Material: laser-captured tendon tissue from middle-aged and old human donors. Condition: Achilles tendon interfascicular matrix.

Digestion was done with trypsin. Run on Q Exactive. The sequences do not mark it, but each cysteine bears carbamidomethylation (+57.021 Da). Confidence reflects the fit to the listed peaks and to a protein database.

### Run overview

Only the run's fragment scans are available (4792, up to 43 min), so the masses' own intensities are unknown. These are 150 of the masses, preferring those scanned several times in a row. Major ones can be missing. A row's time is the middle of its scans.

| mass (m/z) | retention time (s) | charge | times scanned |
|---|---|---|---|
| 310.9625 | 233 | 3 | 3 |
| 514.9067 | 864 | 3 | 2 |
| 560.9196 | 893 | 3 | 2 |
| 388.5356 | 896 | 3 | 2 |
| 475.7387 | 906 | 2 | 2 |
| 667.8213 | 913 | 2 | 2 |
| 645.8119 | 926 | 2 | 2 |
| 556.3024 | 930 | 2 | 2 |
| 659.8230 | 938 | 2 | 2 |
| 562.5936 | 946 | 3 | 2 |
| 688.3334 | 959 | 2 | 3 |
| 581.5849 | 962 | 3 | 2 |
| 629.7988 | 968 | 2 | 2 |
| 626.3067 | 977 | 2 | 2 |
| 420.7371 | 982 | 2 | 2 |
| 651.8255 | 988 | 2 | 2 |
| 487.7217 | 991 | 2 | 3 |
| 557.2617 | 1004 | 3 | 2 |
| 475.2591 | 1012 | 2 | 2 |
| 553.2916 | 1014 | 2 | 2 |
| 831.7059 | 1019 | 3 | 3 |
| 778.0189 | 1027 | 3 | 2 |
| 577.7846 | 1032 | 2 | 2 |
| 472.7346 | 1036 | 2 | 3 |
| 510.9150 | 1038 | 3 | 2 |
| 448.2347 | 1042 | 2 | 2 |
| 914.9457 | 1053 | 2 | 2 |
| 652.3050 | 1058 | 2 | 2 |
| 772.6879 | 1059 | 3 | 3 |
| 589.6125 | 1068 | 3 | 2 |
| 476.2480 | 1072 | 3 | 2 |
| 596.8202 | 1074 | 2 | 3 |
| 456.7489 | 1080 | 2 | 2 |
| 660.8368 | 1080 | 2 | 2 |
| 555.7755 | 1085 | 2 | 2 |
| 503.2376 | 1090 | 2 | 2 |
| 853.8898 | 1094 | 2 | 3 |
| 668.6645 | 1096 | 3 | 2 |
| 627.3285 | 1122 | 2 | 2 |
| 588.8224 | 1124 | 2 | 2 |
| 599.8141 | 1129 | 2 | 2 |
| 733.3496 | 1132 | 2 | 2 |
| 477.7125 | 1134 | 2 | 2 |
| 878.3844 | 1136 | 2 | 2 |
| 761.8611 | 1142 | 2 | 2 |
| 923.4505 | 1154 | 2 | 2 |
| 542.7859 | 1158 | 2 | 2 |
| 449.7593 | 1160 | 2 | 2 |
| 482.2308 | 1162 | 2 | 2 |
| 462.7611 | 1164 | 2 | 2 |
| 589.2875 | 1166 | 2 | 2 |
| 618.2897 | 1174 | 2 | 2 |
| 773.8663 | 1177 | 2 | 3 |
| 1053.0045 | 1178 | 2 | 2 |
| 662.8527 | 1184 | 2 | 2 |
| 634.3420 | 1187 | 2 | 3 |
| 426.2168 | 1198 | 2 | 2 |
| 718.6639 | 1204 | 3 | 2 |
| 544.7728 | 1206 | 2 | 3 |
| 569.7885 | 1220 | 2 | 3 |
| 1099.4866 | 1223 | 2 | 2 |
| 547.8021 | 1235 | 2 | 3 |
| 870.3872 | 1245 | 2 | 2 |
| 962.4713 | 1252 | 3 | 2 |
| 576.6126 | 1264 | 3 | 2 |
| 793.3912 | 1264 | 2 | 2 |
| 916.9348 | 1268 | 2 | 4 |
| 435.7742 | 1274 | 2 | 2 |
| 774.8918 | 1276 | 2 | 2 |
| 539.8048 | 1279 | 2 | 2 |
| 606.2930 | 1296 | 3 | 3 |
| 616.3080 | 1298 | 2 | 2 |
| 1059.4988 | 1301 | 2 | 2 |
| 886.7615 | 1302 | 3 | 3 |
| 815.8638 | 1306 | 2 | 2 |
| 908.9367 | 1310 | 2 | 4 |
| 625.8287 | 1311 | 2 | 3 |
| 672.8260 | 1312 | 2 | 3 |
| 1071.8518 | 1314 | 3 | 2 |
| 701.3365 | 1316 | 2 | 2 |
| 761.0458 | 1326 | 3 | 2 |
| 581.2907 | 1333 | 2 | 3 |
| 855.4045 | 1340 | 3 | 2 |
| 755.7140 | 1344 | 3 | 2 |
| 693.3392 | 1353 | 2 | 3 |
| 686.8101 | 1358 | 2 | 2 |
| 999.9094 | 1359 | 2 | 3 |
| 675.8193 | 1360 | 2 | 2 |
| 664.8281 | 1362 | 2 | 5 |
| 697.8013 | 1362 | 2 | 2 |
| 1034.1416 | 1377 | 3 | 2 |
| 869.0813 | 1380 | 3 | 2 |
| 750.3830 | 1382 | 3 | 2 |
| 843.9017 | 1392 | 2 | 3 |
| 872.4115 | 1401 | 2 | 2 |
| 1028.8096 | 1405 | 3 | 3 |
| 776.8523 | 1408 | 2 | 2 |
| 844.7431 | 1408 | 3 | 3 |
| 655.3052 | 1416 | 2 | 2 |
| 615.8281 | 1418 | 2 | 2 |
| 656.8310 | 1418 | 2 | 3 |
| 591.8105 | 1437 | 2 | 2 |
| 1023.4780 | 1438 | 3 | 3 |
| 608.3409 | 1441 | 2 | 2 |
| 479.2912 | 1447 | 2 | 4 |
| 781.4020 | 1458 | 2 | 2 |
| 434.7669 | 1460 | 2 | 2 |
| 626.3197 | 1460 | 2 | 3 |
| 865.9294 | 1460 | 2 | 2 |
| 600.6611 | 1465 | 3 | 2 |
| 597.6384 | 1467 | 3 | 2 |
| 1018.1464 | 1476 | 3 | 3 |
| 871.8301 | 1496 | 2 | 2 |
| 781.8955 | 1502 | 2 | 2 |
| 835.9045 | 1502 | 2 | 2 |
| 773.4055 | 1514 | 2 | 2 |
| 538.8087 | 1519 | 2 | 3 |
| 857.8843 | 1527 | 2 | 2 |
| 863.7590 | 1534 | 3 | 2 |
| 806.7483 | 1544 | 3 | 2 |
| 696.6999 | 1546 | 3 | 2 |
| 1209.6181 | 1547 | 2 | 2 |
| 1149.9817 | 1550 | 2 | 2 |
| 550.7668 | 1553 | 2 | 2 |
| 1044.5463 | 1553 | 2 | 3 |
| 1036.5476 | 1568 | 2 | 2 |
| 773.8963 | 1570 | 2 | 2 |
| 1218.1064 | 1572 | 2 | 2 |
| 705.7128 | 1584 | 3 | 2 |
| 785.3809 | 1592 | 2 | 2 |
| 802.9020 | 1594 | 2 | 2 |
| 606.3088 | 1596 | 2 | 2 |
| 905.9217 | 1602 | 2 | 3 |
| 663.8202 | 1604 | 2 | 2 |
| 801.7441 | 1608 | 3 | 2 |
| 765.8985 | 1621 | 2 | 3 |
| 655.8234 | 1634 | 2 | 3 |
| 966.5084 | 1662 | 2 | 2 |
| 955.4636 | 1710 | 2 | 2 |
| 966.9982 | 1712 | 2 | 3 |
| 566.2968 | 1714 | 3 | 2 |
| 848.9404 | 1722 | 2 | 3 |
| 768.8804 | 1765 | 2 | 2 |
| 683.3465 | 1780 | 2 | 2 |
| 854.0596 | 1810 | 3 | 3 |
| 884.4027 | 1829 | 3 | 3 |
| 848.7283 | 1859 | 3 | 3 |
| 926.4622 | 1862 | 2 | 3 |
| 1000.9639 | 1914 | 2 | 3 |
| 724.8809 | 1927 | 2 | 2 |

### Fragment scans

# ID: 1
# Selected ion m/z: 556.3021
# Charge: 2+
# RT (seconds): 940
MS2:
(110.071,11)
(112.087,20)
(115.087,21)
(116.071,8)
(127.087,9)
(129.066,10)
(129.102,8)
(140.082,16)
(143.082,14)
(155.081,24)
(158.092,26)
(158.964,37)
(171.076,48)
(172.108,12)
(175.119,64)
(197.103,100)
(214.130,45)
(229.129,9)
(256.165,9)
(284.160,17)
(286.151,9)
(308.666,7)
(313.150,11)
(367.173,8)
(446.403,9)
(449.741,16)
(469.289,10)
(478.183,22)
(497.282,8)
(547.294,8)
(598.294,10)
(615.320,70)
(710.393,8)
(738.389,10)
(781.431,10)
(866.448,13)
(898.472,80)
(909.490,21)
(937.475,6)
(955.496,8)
Annotation: 175.12 y1 +R | 615.32 y7 | 898.47 y10 +P[+15.9949]GL | 449.74 y10++ | 214.13 b2 +GR | 497.28 b5 +P[+15.9949]GL | 738.39 b8 +P[+15.9949]GA | 866.45 b10 +AG | 158.09 y1-NH3 | 229.13 y2-NH3 | 286.15 y3-NH3 | 598.29 y7-NH3 | 197.10 b2-NH3 | 367.17 b4-NH3 | 469.29 a5 | 710.39 a8 | 547.29 parent-H2O++ | 115.09 int AA-CO | 129.07 int GA | 143.08 int AA | 171.08 int P[+15.9949]G | 284.16 int P[+15.9949]GL | 313.15 int P[+15.9949]GAA | 112.09 imm. R-NH3
Peptide: GRP[+15.9949]GLP[+15.9949]GAAGAR
Estimated probability: 40%
Other candidates: nothing close
Source protein: Collagen alpha-1(III) chain (COL3A1, P02461), if the peptide is right

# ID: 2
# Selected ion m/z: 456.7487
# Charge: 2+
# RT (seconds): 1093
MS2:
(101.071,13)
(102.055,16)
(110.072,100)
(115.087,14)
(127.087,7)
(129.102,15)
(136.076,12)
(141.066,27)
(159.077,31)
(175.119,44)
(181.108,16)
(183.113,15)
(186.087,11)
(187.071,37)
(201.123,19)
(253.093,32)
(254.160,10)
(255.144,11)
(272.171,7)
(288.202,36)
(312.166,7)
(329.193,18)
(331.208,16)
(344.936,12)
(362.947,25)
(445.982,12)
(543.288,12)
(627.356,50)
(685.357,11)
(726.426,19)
Annotation: 175.12 y1 +R | 272.17 y2 +P | 329.19 y3 +G | 627.36 y6 +GQI | 726.43 y7 +V | 187.07 b2 +GE | 254.16 y2-H2O | 255.14 y2-NH3 | 312.17 y3-NH3 | 159.08 a2 | 101.07 imm. Q | 102.06 imm. E
Peptide: GEVGQIGPR
Estimated probability: 99%
Other candidates: nothing close
Source protein: Collagen alpha-1(XI) chain (COL11A1, P12107)

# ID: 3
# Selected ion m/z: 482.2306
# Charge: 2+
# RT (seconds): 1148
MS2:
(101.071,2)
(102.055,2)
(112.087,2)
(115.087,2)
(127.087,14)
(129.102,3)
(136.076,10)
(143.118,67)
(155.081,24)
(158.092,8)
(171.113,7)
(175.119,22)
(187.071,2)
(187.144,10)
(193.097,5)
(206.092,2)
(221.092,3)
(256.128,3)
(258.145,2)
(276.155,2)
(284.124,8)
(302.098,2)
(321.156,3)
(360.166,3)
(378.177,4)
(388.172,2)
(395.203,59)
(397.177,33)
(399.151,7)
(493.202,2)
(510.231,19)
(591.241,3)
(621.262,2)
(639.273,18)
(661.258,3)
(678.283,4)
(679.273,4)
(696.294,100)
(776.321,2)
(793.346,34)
Annotation: 175.12 y1 +R | 395.20 y3 +GY | 510.23 y4 +D | 639.27 y5 +E | 696.29 y6 +G | 793.35 y7 +P | 397.18 y7++ | 171.11 b2 +GI | 158.09 y1-NH3 | 321.16 y2-NH3 | 378.18 y3-NH3 | 493.20 y4-NH3 | 621.26 y5-H2O | 678.28 y6-H2O | 679.27 y6-NH3 | 776.32 y7-NH3 | 388.17 y7-H2O++ | 143.12 a2 | 127.09 int PG-CO | 155.08 int PG | 187.07 int GE | 193.10 int GY-CO | 221.09 int GY | 284.12 int PGE | 302.10 int GED | 399.15 int PGED | 102.06 imm. E | 112.09 imm. R-NH3 | 136.08 imm. Y
Peptide: GIPGEDGYR
Estimated probability: 99%
Other candidates: nothing close
Source protein: Collagen alpha-3(VI) chain (COL6A3, P12111)

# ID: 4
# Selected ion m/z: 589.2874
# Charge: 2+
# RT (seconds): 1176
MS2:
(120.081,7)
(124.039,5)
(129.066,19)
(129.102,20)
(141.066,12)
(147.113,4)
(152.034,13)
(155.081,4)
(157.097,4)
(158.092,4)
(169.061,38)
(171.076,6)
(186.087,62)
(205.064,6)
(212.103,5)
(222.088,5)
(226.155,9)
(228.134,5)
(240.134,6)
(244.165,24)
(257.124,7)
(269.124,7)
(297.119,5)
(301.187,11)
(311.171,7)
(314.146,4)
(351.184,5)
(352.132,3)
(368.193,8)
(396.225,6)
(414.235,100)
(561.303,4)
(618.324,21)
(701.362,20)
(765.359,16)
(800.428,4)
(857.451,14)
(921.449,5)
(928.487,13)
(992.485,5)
Annotation: 147.11 y1 +K | 244.17 y2 +P | 301.19 y3 +G | 414.24 y4 +P[+15.9949] | 561.30 y5 +F | 618.32 y6 +G | 765.36 y7 +M[+15.9949] | 921.45 y9 +GV | 992.49 y10 +A | 186.09 b2 +GQ | 257.12 b3 +A | 314.15 b4 +G | 129.10 y1-H2O | 226.16 y2-H2O | 396.23 y4-H2O | 701.36 y7-CH4SO | 800.43 y8-CH4SO | 857.45 y9-CH4SO | 928.49 y10-CH4SO | 169.06 b2-NH3 | 297.12 b4-NH3 | 158.09 a2 | 129.07 int AG | 155.08 int GP | 157.10 int GV | 171.08 int P[+15.9949]G | 205.06 int M[+15.9949]G | 228.13 int AGV | 352.13 int M[+15.9949]GF | 120.08 imm. F
Peptide: GQAGVM[+15.9949]GFP[+15.9949]GPK
Estimated probability: 90%
Other candidates: nothing close
Source protein: Collagen alpha-1(I) chain (COL1A1, P02452)

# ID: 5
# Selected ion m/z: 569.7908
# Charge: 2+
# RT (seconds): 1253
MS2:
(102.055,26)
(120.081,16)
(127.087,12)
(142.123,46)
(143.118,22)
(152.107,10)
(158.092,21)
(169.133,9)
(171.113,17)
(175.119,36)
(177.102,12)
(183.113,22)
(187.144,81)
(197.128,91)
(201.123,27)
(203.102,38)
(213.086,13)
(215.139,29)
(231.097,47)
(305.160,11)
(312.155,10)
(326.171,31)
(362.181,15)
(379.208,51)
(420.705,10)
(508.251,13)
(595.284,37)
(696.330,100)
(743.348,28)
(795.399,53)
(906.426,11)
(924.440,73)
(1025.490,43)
Annotation: 175.12 y1 +R | 379.21 y3 +GF | 508.25 y4 +E | 595.28 y5 +S | 696.33 y6 +T | 795.40 y7 +V | 924.44 y8 +E | 1025.49 y9 +T | 215.14 b2 +IT | 158.09 y1-NH3 | 305.16 y2-NH3 | 362.18 y3-NH3 | 906.43 y8-H2O | 197.13 b2-H2O | 326.17 b3-H2O | 187.14 a2 | 183.11 int VT-H2O | 201.12 int VT | 203.10 int TE-CO | 213.09 int TE-H2O | 231.10 int TE | 102.06 imm. E | 120.08 imm. F
Peptide: ITEVTSEGFR
Estimated probability: 99%
Other candidates: nothing close
Source protein: Collagen alpha-1(XII) chain (COL12A1, Q99715)

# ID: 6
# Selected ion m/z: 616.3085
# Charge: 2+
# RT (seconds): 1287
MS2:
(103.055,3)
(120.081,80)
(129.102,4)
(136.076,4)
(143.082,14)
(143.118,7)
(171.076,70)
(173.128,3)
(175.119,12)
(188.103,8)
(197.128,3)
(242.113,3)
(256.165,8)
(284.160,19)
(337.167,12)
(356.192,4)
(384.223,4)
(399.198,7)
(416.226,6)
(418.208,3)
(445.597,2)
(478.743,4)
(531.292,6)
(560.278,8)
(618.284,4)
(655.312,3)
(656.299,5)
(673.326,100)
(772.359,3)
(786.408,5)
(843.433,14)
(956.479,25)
Annotation: 175.12 y1 +R | 416.23 y4 +P[+15.9949]GA | 560.28 y6 +GS | 673.33 y7 +P[+15.9949] | 337.17 y7++ | 786.41 y8 +L | 843.43 y9 +G | 956.48 y10 +P[+15.9949] | 478.74 y10++ | 399.20 y4-NH3 | 655.31 y7-H2O | 656.30 y7-NH3 | 143.08 int P[+15.9949]G-CO | 171.08 int P[+15.9949]G | 242.11 int P[+15.9949]GA | 284.16 int P[+15.9949]GL | 120.08 imm. F
Peptide: AGFP[+15.9949]GLP[+15.9949]GSP[+15.9949]GAR
Estimated probability: 75%
Other candidates: nothing close
Source protein: Collagen alpha-2(IV) chain (COL4A2, P08572), if the peptide is right

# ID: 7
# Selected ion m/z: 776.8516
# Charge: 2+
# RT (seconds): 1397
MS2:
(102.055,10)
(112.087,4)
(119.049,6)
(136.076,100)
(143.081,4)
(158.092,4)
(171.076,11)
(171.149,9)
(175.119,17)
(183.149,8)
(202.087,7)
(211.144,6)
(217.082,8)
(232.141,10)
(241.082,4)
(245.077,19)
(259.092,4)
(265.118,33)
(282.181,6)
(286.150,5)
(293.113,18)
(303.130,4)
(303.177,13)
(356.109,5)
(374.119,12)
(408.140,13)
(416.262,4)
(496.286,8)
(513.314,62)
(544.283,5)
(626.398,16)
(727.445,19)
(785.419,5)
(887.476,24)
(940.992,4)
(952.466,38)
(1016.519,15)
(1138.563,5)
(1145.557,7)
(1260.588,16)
Annotation: 175.12 y1 +R | 232.14 y2 +G | 303.18 y3 +A | 416.26 y4 +I | 513.31 y5 +P | 626.40 y6 +L | 727.45 y7 +T | 887.48 y8 +C | 1016.52 y9 +E | 1145.56 y10 +E | 1260.59 y11 +D | 293.11 b2 +YE | 408.14 b3 +D | 158.09 y1-NH3 | 286.15 y3-NH3 | 496.29 y5-NH3 | 265.12 a2 | 183.15 int LP-CO | 211.14 int LP | 217.08 int ED-CO | 241.08 int EE-H2O | 245.08 int ED | 259.09 int EE | 282.18 int PIA | 356.11 int EDE-H2O | 374.12 int EDE | 102.06 imm. E | 112.09 imm. R-NH3 | 136.08 imm. Y
Peptide: YEDEECTLPIAGR
Estimated probability: 99%
Other candidates: nothing close
Source protein: Fibrillin-1 (FBN1, P35555)

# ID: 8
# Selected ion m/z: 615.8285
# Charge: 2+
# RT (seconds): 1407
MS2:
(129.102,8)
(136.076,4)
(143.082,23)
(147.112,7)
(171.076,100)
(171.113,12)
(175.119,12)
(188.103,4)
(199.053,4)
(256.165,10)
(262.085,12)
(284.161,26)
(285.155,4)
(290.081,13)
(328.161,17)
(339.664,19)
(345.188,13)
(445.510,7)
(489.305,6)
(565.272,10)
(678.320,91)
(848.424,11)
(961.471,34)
Annotation: 175.12 y1 +R | 345.19 y3 +P[+15.9949]G | 565.27 y5 +GY | 678.32 y6 +P[+15.9949] | 339.66 y6++ | 848.42 y8 +GL | 961.47 y9 +P[+15.9949] | 171.11 b2 +LG | 328.16 y3-NH3 | 143.08 int P[+15.9949]G-CO | 171.08 int P[+15.9949]G | 284.16 int P[+15.9949]GL | 136.08 imm. Y
Peptide: LGVP[+15.9949]GLP[+15.9949]GYP[+15.9949]GR
Estimated probability: 75%
Other candidates: nothing close
Source protein: Collagen alpha-1(V) chain (COL5A1, P20908) (or a close relative), if the peptide is right

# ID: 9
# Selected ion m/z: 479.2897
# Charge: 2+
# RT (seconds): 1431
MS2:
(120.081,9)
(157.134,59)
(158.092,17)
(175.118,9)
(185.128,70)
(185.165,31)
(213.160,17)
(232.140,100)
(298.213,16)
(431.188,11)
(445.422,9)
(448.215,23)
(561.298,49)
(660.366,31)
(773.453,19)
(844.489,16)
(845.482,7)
Annotation: 175.12 y1 +R | 232.14 y2 +G | 448.22 y4 +TD | 561.30 y5 +I | 660.37 y6 +V | 773.45 y7 +L | 844.49 y8 +A | 185.13 b2 +IA | 298.21 b3 +L | 158.09 y1-NH3 | 431.19 y4-NH3 | 157.13 a2 | 185.17 int LV-CO | 213.16 int LV
Peptide: IALVITDGR
Estimated probability: 99%
Other candidates: nothing close
Source protein: Collagen alpha-1(VI) chain (COL6A1, P12109)

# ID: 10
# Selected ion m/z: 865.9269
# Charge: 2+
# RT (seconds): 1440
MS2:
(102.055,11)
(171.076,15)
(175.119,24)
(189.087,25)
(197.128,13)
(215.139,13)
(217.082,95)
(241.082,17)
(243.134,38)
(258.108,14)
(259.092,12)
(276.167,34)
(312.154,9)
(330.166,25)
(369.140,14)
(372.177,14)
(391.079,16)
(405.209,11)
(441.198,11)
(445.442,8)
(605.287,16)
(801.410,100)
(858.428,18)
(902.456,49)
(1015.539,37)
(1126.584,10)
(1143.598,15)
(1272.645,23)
Annotation: 175.12 y1 +R | 276.17 y2 +T | 405.21 y3 +E | 605.29 y5 +AE | 801.41 y7 +PV | 902.46 y8 +T | 1015.54 y9 +L | 1143.60 y10 +Q | 1272.65 y11 +E | 217.08 b2 +SE | 330.17 b3 +L | 312.15 b3-H2O | 441.20 b4-H2O | 189.09 a2 | 197.13 int PV | 215.14 int LT | 241.08 int EE-H2O | 243.13 int EL | 258.11 int EQ | 259.09 int EE | 372.18 int ELE | 102.06 imm. E
Peptide: SELEEQLTPVAEETR
Estimated probability: 99%
Other candidates: nothing close
Source protein: Apolipoprotein E (APOE, P02649)

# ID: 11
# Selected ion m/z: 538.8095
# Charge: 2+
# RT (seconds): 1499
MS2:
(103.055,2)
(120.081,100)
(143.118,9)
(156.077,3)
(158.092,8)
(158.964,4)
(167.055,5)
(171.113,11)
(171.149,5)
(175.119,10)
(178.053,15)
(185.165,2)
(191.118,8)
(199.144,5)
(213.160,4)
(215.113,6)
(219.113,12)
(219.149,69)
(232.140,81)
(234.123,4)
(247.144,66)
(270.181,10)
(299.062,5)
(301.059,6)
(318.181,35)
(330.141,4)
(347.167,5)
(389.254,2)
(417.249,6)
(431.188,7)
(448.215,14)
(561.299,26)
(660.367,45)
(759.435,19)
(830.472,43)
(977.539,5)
Annotation: 175.12 y1 +R | 232.14 y2 +G | 347.17 y3 +D | 448.22 y4 +T | 561.30 y5 +I | 660.37 y6 +V | 759.44 y7 +V | 830.47 y8 +A | 977.54 y9 +F | 247.14 b2 +VF | 318.18 b3 +A | 417.25 b4 +V | 158.09 y1-NH3 | 215.11 y2-NH3 | 330.14 y3-NH3 | 431.19 y4-NH3 | 219.15 a2 | 389.25 a4 | 143.12 int AV-CO | 171.11 int AV | 171.15 int VV-CO | 185.17 int VI-CO | 191.12 int FA-CO | 199.14 int VV | 213.16 int VI | 219.11 int FA | 270.18 int AVV | 120.08 imm. F
Peptide: VFAVVITDGR
Estimated probability: 99%
Other candidates: nothing close
Source protein: Collagen alpha-2(VI) chain (COL6A2, P12110)

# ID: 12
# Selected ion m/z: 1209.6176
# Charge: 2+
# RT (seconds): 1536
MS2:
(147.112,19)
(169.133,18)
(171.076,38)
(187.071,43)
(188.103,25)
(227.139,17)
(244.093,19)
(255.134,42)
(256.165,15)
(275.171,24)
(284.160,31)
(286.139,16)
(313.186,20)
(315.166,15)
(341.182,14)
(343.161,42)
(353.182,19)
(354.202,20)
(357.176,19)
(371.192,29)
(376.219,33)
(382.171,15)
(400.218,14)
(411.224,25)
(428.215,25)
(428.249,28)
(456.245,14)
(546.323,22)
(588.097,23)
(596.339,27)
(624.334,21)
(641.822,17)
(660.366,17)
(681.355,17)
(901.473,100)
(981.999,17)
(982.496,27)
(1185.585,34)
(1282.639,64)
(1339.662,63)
Annotation: 147.11 y1 +K | 275.17 y3 +GA | 376.22 y4 +T | 546.32 y6 +GL | 660.37 y7 +N | 901.47 y10 +P[+15.9949]GA | 1185.59 y13 +P[+15.9949]GN | 1282.64 y14 +P | 641.82 y14++ | 1339.66 y15 +G | 982.00 y22++ | 187.07 b2 +GE | 286.14 b3 +V | 343.16 b4 +G | 456.25 b5 +L | 315.17 a4 | 428.25 a5 | 171.08 int P[+15.9949]G | 227.14 int LP[+15.9949] | 284.16 int GLP[+15.9949] | 341.18 int GLP[+15.9949]G | 371.19 int P[+15.9949]GLS | 382.17 int PP[+15.9949]GN | 428.22 int P[+15.9949]GLSG | 982.50 y22++ iso1
Peptide: GEVGLP[+15.9949]GLSGPVGPP[+15.9949]GNP[+15.9949]GANGLTGAK
Estimated probability: 65%
Other candidates: nothing close
Source protein: Collagen alpha-2(I) chain (COL1A2, P08123), if the peptide is right

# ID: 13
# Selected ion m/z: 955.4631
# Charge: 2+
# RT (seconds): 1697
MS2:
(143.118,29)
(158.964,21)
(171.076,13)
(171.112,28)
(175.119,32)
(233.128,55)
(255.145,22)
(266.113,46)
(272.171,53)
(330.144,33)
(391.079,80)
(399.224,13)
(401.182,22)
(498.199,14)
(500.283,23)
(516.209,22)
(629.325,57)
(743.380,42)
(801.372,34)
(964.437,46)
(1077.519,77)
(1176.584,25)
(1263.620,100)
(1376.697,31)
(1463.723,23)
Annotation: 175.12 y1 +R | 272.17 y2 +P | 500.28 y4 +EV | 629.33 y5 +E | 801.37 y7 +GD | 964.44 y8 +Y | 1077.52 y9 +L | 1176.58 y10 +V | 1263.62 y11 +S | 1376.70 y12 +I | 1463.72 y13 +S | 255.15 y2-NH3 | 266.11 b3-H2O | 516.21 b5-H2O
Peptide: EGPYSISVLYGDEEVPR
Estimated probability: 99%
Other candidates: nothing close
Source protein: Filamin-A (FLNA, P21333)

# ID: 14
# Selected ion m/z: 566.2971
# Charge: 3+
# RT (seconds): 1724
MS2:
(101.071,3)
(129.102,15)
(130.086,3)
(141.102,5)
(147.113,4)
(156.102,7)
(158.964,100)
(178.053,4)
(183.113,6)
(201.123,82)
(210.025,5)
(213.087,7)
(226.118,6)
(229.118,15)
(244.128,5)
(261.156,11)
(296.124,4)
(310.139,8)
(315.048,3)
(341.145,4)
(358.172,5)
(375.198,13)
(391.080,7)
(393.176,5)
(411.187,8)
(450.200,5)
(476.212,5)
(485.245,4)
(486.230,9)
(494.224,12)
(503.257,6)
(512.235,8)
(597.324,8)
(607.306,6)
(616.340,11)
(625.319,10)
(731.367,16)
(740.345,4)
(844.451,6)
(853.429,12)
Annotation: 147.11 y1 +K | 261.16 y2 +N | 375.20 y3 +N | 503.26 y4 +Q | 616.34 y5 +L | 731.37 y6 +D | 844.45 y7 +L | 229.12 b2 +DL | 740.35 b7 | 853.43 b8 +L | 129.10 y1-H2O | 130.09 y1-NH3 | 244.13 y2-NH3 | 358.17 y3-NH3 | 485.25 y4-H2O | 486.23 y4-NH3 | 201.12 a2 | 213.09 int PD | 310.14 int PPD | 411.19 int PPDT | 512.24 int PPDTT | 625.32 int PPDTTL | 101.07 imm. Q
Peptide: DLPPDTTLLDLQNNK
Estimated probability: 99%
Other candidates: nothing close
Source protein: Decorin (DCN, P07585)

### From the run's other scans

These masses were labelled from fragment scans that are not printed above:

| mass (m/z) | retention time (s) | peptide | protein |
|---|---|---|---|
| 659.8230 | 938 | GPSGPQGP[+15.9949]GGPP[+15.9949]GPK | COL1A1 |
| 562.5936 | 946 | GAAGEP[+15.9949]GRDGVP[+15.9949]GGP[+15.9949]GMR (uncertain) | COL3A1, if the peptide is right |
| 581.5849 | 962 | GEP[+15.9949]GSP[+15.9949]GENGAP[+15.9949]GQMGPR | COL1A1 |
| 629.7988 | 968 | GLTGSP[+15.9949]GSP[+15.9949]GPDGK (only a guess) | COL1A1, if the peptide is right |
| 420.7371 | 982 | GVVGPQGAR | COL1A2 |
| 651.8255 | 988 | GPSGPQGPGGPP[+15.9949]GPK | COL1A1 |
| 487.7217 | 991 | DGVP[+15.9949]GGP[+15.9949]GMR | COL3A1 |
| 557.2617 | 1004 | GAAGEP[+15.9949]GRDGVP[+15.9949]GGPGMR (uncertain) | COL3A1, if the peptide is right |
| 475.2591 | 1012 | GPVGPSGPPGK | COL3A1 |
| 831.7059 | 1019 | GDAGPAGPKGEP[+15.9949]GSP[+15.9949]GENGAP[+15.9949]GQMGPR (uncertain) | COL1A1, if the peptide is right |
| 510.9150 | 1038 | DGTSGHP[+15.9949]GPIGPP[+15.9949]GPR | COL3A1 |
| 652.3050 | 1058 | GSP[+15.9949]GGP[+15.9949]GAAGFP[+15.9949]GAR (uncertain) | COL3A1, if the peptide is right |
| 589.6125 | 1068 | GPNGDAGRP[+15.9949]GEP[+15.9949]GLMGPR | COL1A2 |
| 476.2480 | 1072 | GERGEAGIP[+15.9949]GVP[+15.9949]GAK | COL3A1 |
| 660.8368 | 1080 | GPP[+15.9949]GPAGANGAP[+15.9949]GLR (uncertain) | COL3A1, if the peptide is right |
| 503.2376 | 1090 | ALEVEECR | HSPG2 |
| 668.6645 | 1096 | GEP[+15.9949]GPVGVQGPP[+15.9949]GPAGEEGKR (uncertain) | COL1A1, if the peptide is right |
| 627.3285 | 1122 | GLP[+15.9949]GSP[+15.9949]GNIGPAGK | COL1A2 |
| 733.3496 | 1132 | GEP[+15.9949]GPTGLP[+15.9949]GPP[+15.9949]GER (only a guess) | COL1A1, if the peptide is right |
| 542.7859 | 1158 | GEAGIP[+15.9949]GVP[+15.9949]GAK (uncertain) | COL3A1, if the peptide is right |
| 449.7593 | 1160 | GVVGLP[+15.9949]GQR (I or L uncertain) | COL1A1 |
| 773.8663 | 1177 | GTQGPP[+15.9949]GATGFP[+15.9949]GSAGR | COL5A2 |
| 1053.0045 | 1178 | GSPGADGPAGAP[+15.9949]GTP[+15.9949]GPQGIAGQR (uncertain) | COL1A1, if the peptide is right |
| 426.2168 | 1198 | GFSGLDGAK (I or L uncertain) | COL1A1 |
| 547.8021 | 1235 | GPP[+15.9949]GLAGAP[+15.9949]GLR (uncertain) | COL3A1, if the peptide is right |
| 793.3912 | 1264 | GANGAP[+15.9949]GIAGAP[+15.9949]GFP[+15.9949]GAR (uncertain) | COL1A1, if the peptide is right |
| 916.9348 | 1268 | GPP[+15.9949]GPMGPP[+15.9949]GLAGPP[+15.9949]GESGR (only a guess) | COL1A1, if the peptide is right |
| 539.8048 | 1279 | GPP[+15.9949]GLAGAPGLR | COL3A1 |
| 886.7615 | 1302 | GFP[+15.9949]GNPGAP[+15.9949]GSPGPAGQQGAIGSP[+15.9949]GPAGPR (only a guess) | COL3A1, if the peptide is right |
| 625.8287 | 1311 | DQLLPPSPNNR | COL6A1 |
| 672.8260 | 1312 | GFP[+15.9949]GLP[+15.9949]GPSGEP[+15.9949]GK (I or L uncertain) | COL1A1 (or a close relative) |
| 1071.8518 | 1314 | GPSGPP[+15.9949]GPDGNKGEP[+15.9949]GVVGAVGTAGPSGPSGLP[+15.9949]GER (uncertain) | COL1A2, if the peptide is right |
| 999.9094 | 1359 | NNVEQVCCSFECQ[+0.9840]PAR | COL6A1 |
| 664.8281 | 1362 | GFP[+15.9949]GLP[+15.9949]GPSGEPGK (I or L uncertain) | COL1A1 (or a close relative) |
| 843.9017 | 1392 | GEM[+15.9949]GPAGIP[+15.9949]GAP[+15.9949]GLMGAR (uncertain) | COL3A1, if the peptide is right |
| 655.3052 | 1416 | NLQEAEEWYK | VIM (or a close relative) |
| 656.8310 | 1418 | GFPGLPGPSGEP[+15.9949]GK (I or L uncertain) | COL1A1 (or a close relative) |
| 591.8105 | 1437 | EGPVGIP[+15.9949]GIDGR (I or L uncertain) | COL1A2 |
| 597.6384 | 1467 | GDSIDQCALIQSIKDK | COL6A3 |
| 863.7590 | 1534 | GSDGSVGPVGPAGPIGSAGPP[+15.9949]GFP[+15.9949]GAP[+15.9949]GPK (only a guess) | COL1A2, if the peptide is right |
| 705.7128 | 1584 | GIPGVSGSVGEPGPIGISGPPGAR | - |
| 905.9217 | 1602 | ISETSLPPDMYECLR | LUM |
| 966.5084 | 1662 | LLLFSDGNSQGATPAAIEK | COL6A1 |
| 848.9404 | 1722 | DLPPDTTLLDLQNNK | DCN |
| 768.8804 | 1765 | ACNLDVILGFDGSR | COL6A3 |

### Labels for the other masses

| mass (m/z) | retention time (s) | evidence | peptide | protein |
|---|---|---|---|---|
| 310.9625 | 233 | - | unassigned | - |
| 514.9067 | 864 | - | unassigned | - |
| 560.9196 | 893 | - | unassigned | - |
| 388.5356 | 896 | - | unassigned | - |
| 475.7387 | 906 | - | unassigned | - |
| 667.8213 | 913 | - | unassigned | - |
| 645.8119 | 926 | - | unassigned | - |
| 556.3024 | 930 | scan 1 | GRP[+15.9949]GLP[+15.9949]GAAGAR (only a guess) | COL3A1, if the peptide is right |
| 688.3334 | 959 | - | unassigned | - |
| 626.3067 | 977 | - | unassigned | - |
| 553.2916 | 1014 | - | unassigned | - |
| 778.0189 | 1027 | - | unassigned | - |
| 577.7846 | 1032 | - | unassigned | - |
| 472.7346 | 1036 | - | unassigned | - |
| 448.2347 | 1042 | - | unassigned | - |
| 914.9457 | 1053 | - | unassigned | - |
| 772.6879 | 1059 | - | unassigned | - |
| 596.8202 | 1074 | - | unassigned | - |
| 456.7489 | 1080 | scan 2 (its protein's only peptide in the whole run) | GEVGQIGPR | COL11A1 (rests on one peptide) |
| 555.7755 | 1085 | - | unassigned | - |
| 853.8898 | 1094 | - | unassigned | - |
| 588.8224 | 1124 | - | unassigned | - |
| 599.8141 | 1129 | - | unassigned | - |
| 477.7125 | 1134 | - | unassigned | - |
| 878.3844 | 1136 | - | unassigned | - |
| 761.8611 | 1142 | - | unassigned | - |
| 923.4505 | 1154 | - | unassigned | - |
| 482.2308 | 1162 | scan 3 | GIPGEDGYR | COL6A3 |
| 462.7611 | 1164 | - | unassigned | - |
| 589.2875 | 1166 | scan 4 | GQAGVM[+15.9949]GFP[+15.9949]GPK | COL1A1 |
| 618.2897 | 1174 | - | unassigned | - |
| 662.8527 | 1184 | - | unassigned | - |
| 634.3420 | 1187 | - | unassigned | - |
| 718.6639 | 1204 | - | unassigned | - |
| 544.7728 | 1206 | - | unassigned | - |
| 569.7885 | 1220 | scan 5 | ITEVTSEGFR | COL12A1 |
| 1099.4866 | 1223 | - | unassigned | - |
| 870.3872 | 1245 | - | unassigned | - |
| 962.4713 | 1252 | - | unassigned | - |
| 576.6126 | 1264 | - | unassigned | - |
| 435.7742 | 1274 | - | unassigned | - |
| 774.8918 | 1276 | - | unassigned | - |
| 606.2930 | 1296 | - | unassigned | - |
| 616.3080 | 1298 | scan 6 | AGFP[+15.9949]GLP[+15.9949]GSP[+15.9949]GAR (uncertain) | COL4A2, if the peptide is right |
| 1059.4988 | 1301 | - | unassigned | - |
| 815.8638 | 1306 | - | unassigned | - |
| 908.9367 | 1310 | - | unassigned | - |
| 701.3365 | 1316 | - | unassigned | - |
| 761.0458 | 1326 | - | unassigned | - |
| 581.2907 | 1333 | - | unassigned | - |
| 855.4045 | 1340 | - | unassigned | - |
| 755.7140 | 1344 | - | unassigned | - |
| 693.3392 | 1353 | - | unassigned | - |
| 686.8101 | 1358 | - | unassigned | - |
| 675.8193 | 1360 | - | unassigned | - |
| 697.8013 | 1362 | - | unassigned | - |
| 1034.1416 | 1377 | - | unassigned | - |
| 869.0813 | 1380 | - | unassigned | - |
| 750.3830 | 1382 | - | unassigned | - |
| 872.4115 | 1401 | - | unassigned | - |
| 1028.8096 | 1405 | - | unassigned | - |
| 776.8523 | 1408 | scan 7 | YEDEECTLPIAGR | FBN1 |
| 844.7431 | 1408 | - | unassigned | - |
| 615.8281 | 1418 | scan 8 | LGVP[+15.9949]GLP[+15.9949]GYP[+15.9949]GR (uncertain) | COL5A1 (or a close relative), if the peptide is right |
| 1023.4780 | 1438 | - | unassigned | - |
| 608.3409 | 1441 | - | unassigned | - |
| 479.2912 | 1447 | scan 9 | IALVITDGR | COL6A1 |
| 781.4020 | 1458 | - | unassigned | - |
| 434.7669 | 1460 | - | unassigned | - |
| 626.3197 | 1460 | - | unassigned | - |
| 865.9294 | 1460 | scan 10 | SELEEQLTPVAEETR | APOE |
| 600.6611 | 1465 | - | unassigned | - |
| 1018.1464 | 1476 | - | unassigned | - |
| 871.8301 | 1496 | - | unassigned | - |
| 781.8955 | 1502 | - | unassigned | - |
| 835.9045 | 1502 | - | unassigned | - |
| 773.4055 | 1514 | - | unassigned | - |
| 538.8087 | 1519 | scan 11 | VFAVVITDGR | COL6A2 |
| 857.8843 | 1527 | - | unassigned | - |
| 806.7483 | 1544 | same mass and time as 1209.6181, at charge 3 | GEVGLP[+15.9949]GLSGPVGPP[+15.9949]GNP[+15.9949]GANGLTGAK (uncertain) | COL1A2, if the peptide is right |
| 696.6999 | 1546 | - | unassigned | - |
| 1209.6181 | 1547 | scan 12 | GEVGLP[+15.9949]GLSGPVGPP[+15.9949]GNP[+15.9949]GANGLTGAK (uncertain) | COL1A2, if the peptide is right |
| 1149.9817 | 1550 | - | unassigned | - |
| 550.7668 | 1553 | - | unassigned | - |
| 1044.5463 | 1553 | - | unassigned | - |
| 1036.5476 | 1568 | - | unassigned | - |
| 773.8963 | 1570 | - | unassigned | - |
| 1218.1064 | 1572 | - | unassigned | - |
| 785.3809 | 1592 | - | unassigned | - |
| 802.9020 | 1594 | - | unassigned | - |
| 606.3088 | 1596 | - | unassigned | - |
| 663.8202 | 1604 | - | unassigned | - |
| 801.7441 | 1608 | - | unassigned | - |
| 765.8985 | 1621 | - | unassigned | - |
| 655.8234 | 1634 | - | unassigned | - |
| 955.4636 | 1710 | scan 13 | EGPYSISVLYGDEEVPR | FLNA |
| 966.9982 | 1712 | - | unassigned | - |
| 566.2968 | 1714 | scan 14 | DLPPDTTLLDLQNNK | DCN |
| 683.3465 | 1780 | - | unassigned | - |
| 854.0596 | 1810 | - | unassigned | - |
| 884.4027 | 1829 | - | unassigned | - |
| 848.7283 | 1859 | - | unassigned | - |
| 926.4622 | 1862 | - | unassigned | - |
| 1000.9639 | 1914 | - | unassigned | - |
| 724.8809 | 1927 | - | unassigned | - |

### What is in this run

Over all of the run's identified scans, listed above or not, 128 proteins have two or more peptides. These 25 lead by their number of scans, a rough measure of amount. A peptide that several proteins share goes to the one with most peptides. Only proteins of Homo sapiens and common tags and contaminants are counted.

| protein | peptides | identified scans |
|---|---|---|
| Collagen alpha-3(VI) chain (COL6A3, P12111) | 95 | 137 |
| Collagen alpha-1(I) chain (COL1A1, P02452) | 44 | 109 |
| Collagen alpha-1(III) chain (COL3A1, P02461) | 42 | 100 |
| Collagen alpha-2(I) chain (COL1A2, P08123) | 49 | 83 |
| Fibrillin-1 (FBN1, P35555) | 49 | 56 |
| Vimentin (VIM, P08670) | 33 | 45 |
| Basement membrane-specific heparan sulfate proteoglycan core protein (HSPG2, P98160) | 39 | 40 |
| Collagen alpha-1(VI) chain (COL6A1, P12109) | 23 | 39 |
| Collagen alpha-2(VI) chain (COL6A2, P12110) | 25 | 38 |
| Prelamin-A/C (LMNA, P02545) | 29 | 31 |
| Filamin-A (FLNA, P21333) | 29 | 29 |
| Actin, cytoplasmic 2 (ACTG1, P63261) | 15 | 25 |
| Keratin, type I cytoskeletal 10 (KRT10, P13645), a common contaminant | 18 | 23 |
| Keratin, type II cytoskeletal 1 (KRT1, P04264), a common contaminant | 19 | 22 |
| Decorin (DCN, P07585) | 11 | 20 |
| Albumin (ALB, P02768) | 18 | 19 |
| Annexin A2 (ANXA2, P07355) | 16 | 19 |
| Neuroblast differentiation-associated protein AHNAK (AHNAK, Q09666) | 17 | 17 |
| Fibronectin (FN1, P02751) | 17 | 17 |
| Collagen alpha-1(XII) chain (COL12A1, Q99715) | 16 | 16 |
| Laminin subunit beta-2 (LAMB2, P55268) | 16 | 16 |
| Myosin-9 (MYH9, P35579) | 14 | 15 |
| Keratin, type II cytoskeletal 2 epidermal (KRT2, P35908), a common contaminant | 12 | 13 |
| Keratin, type I cytoskeletal 9 (KRT9, P35527), a common contaminant | 10 | 12 |
| Cartilage oligomeric matrix protein (COMP, P49747) | 11 | 11 |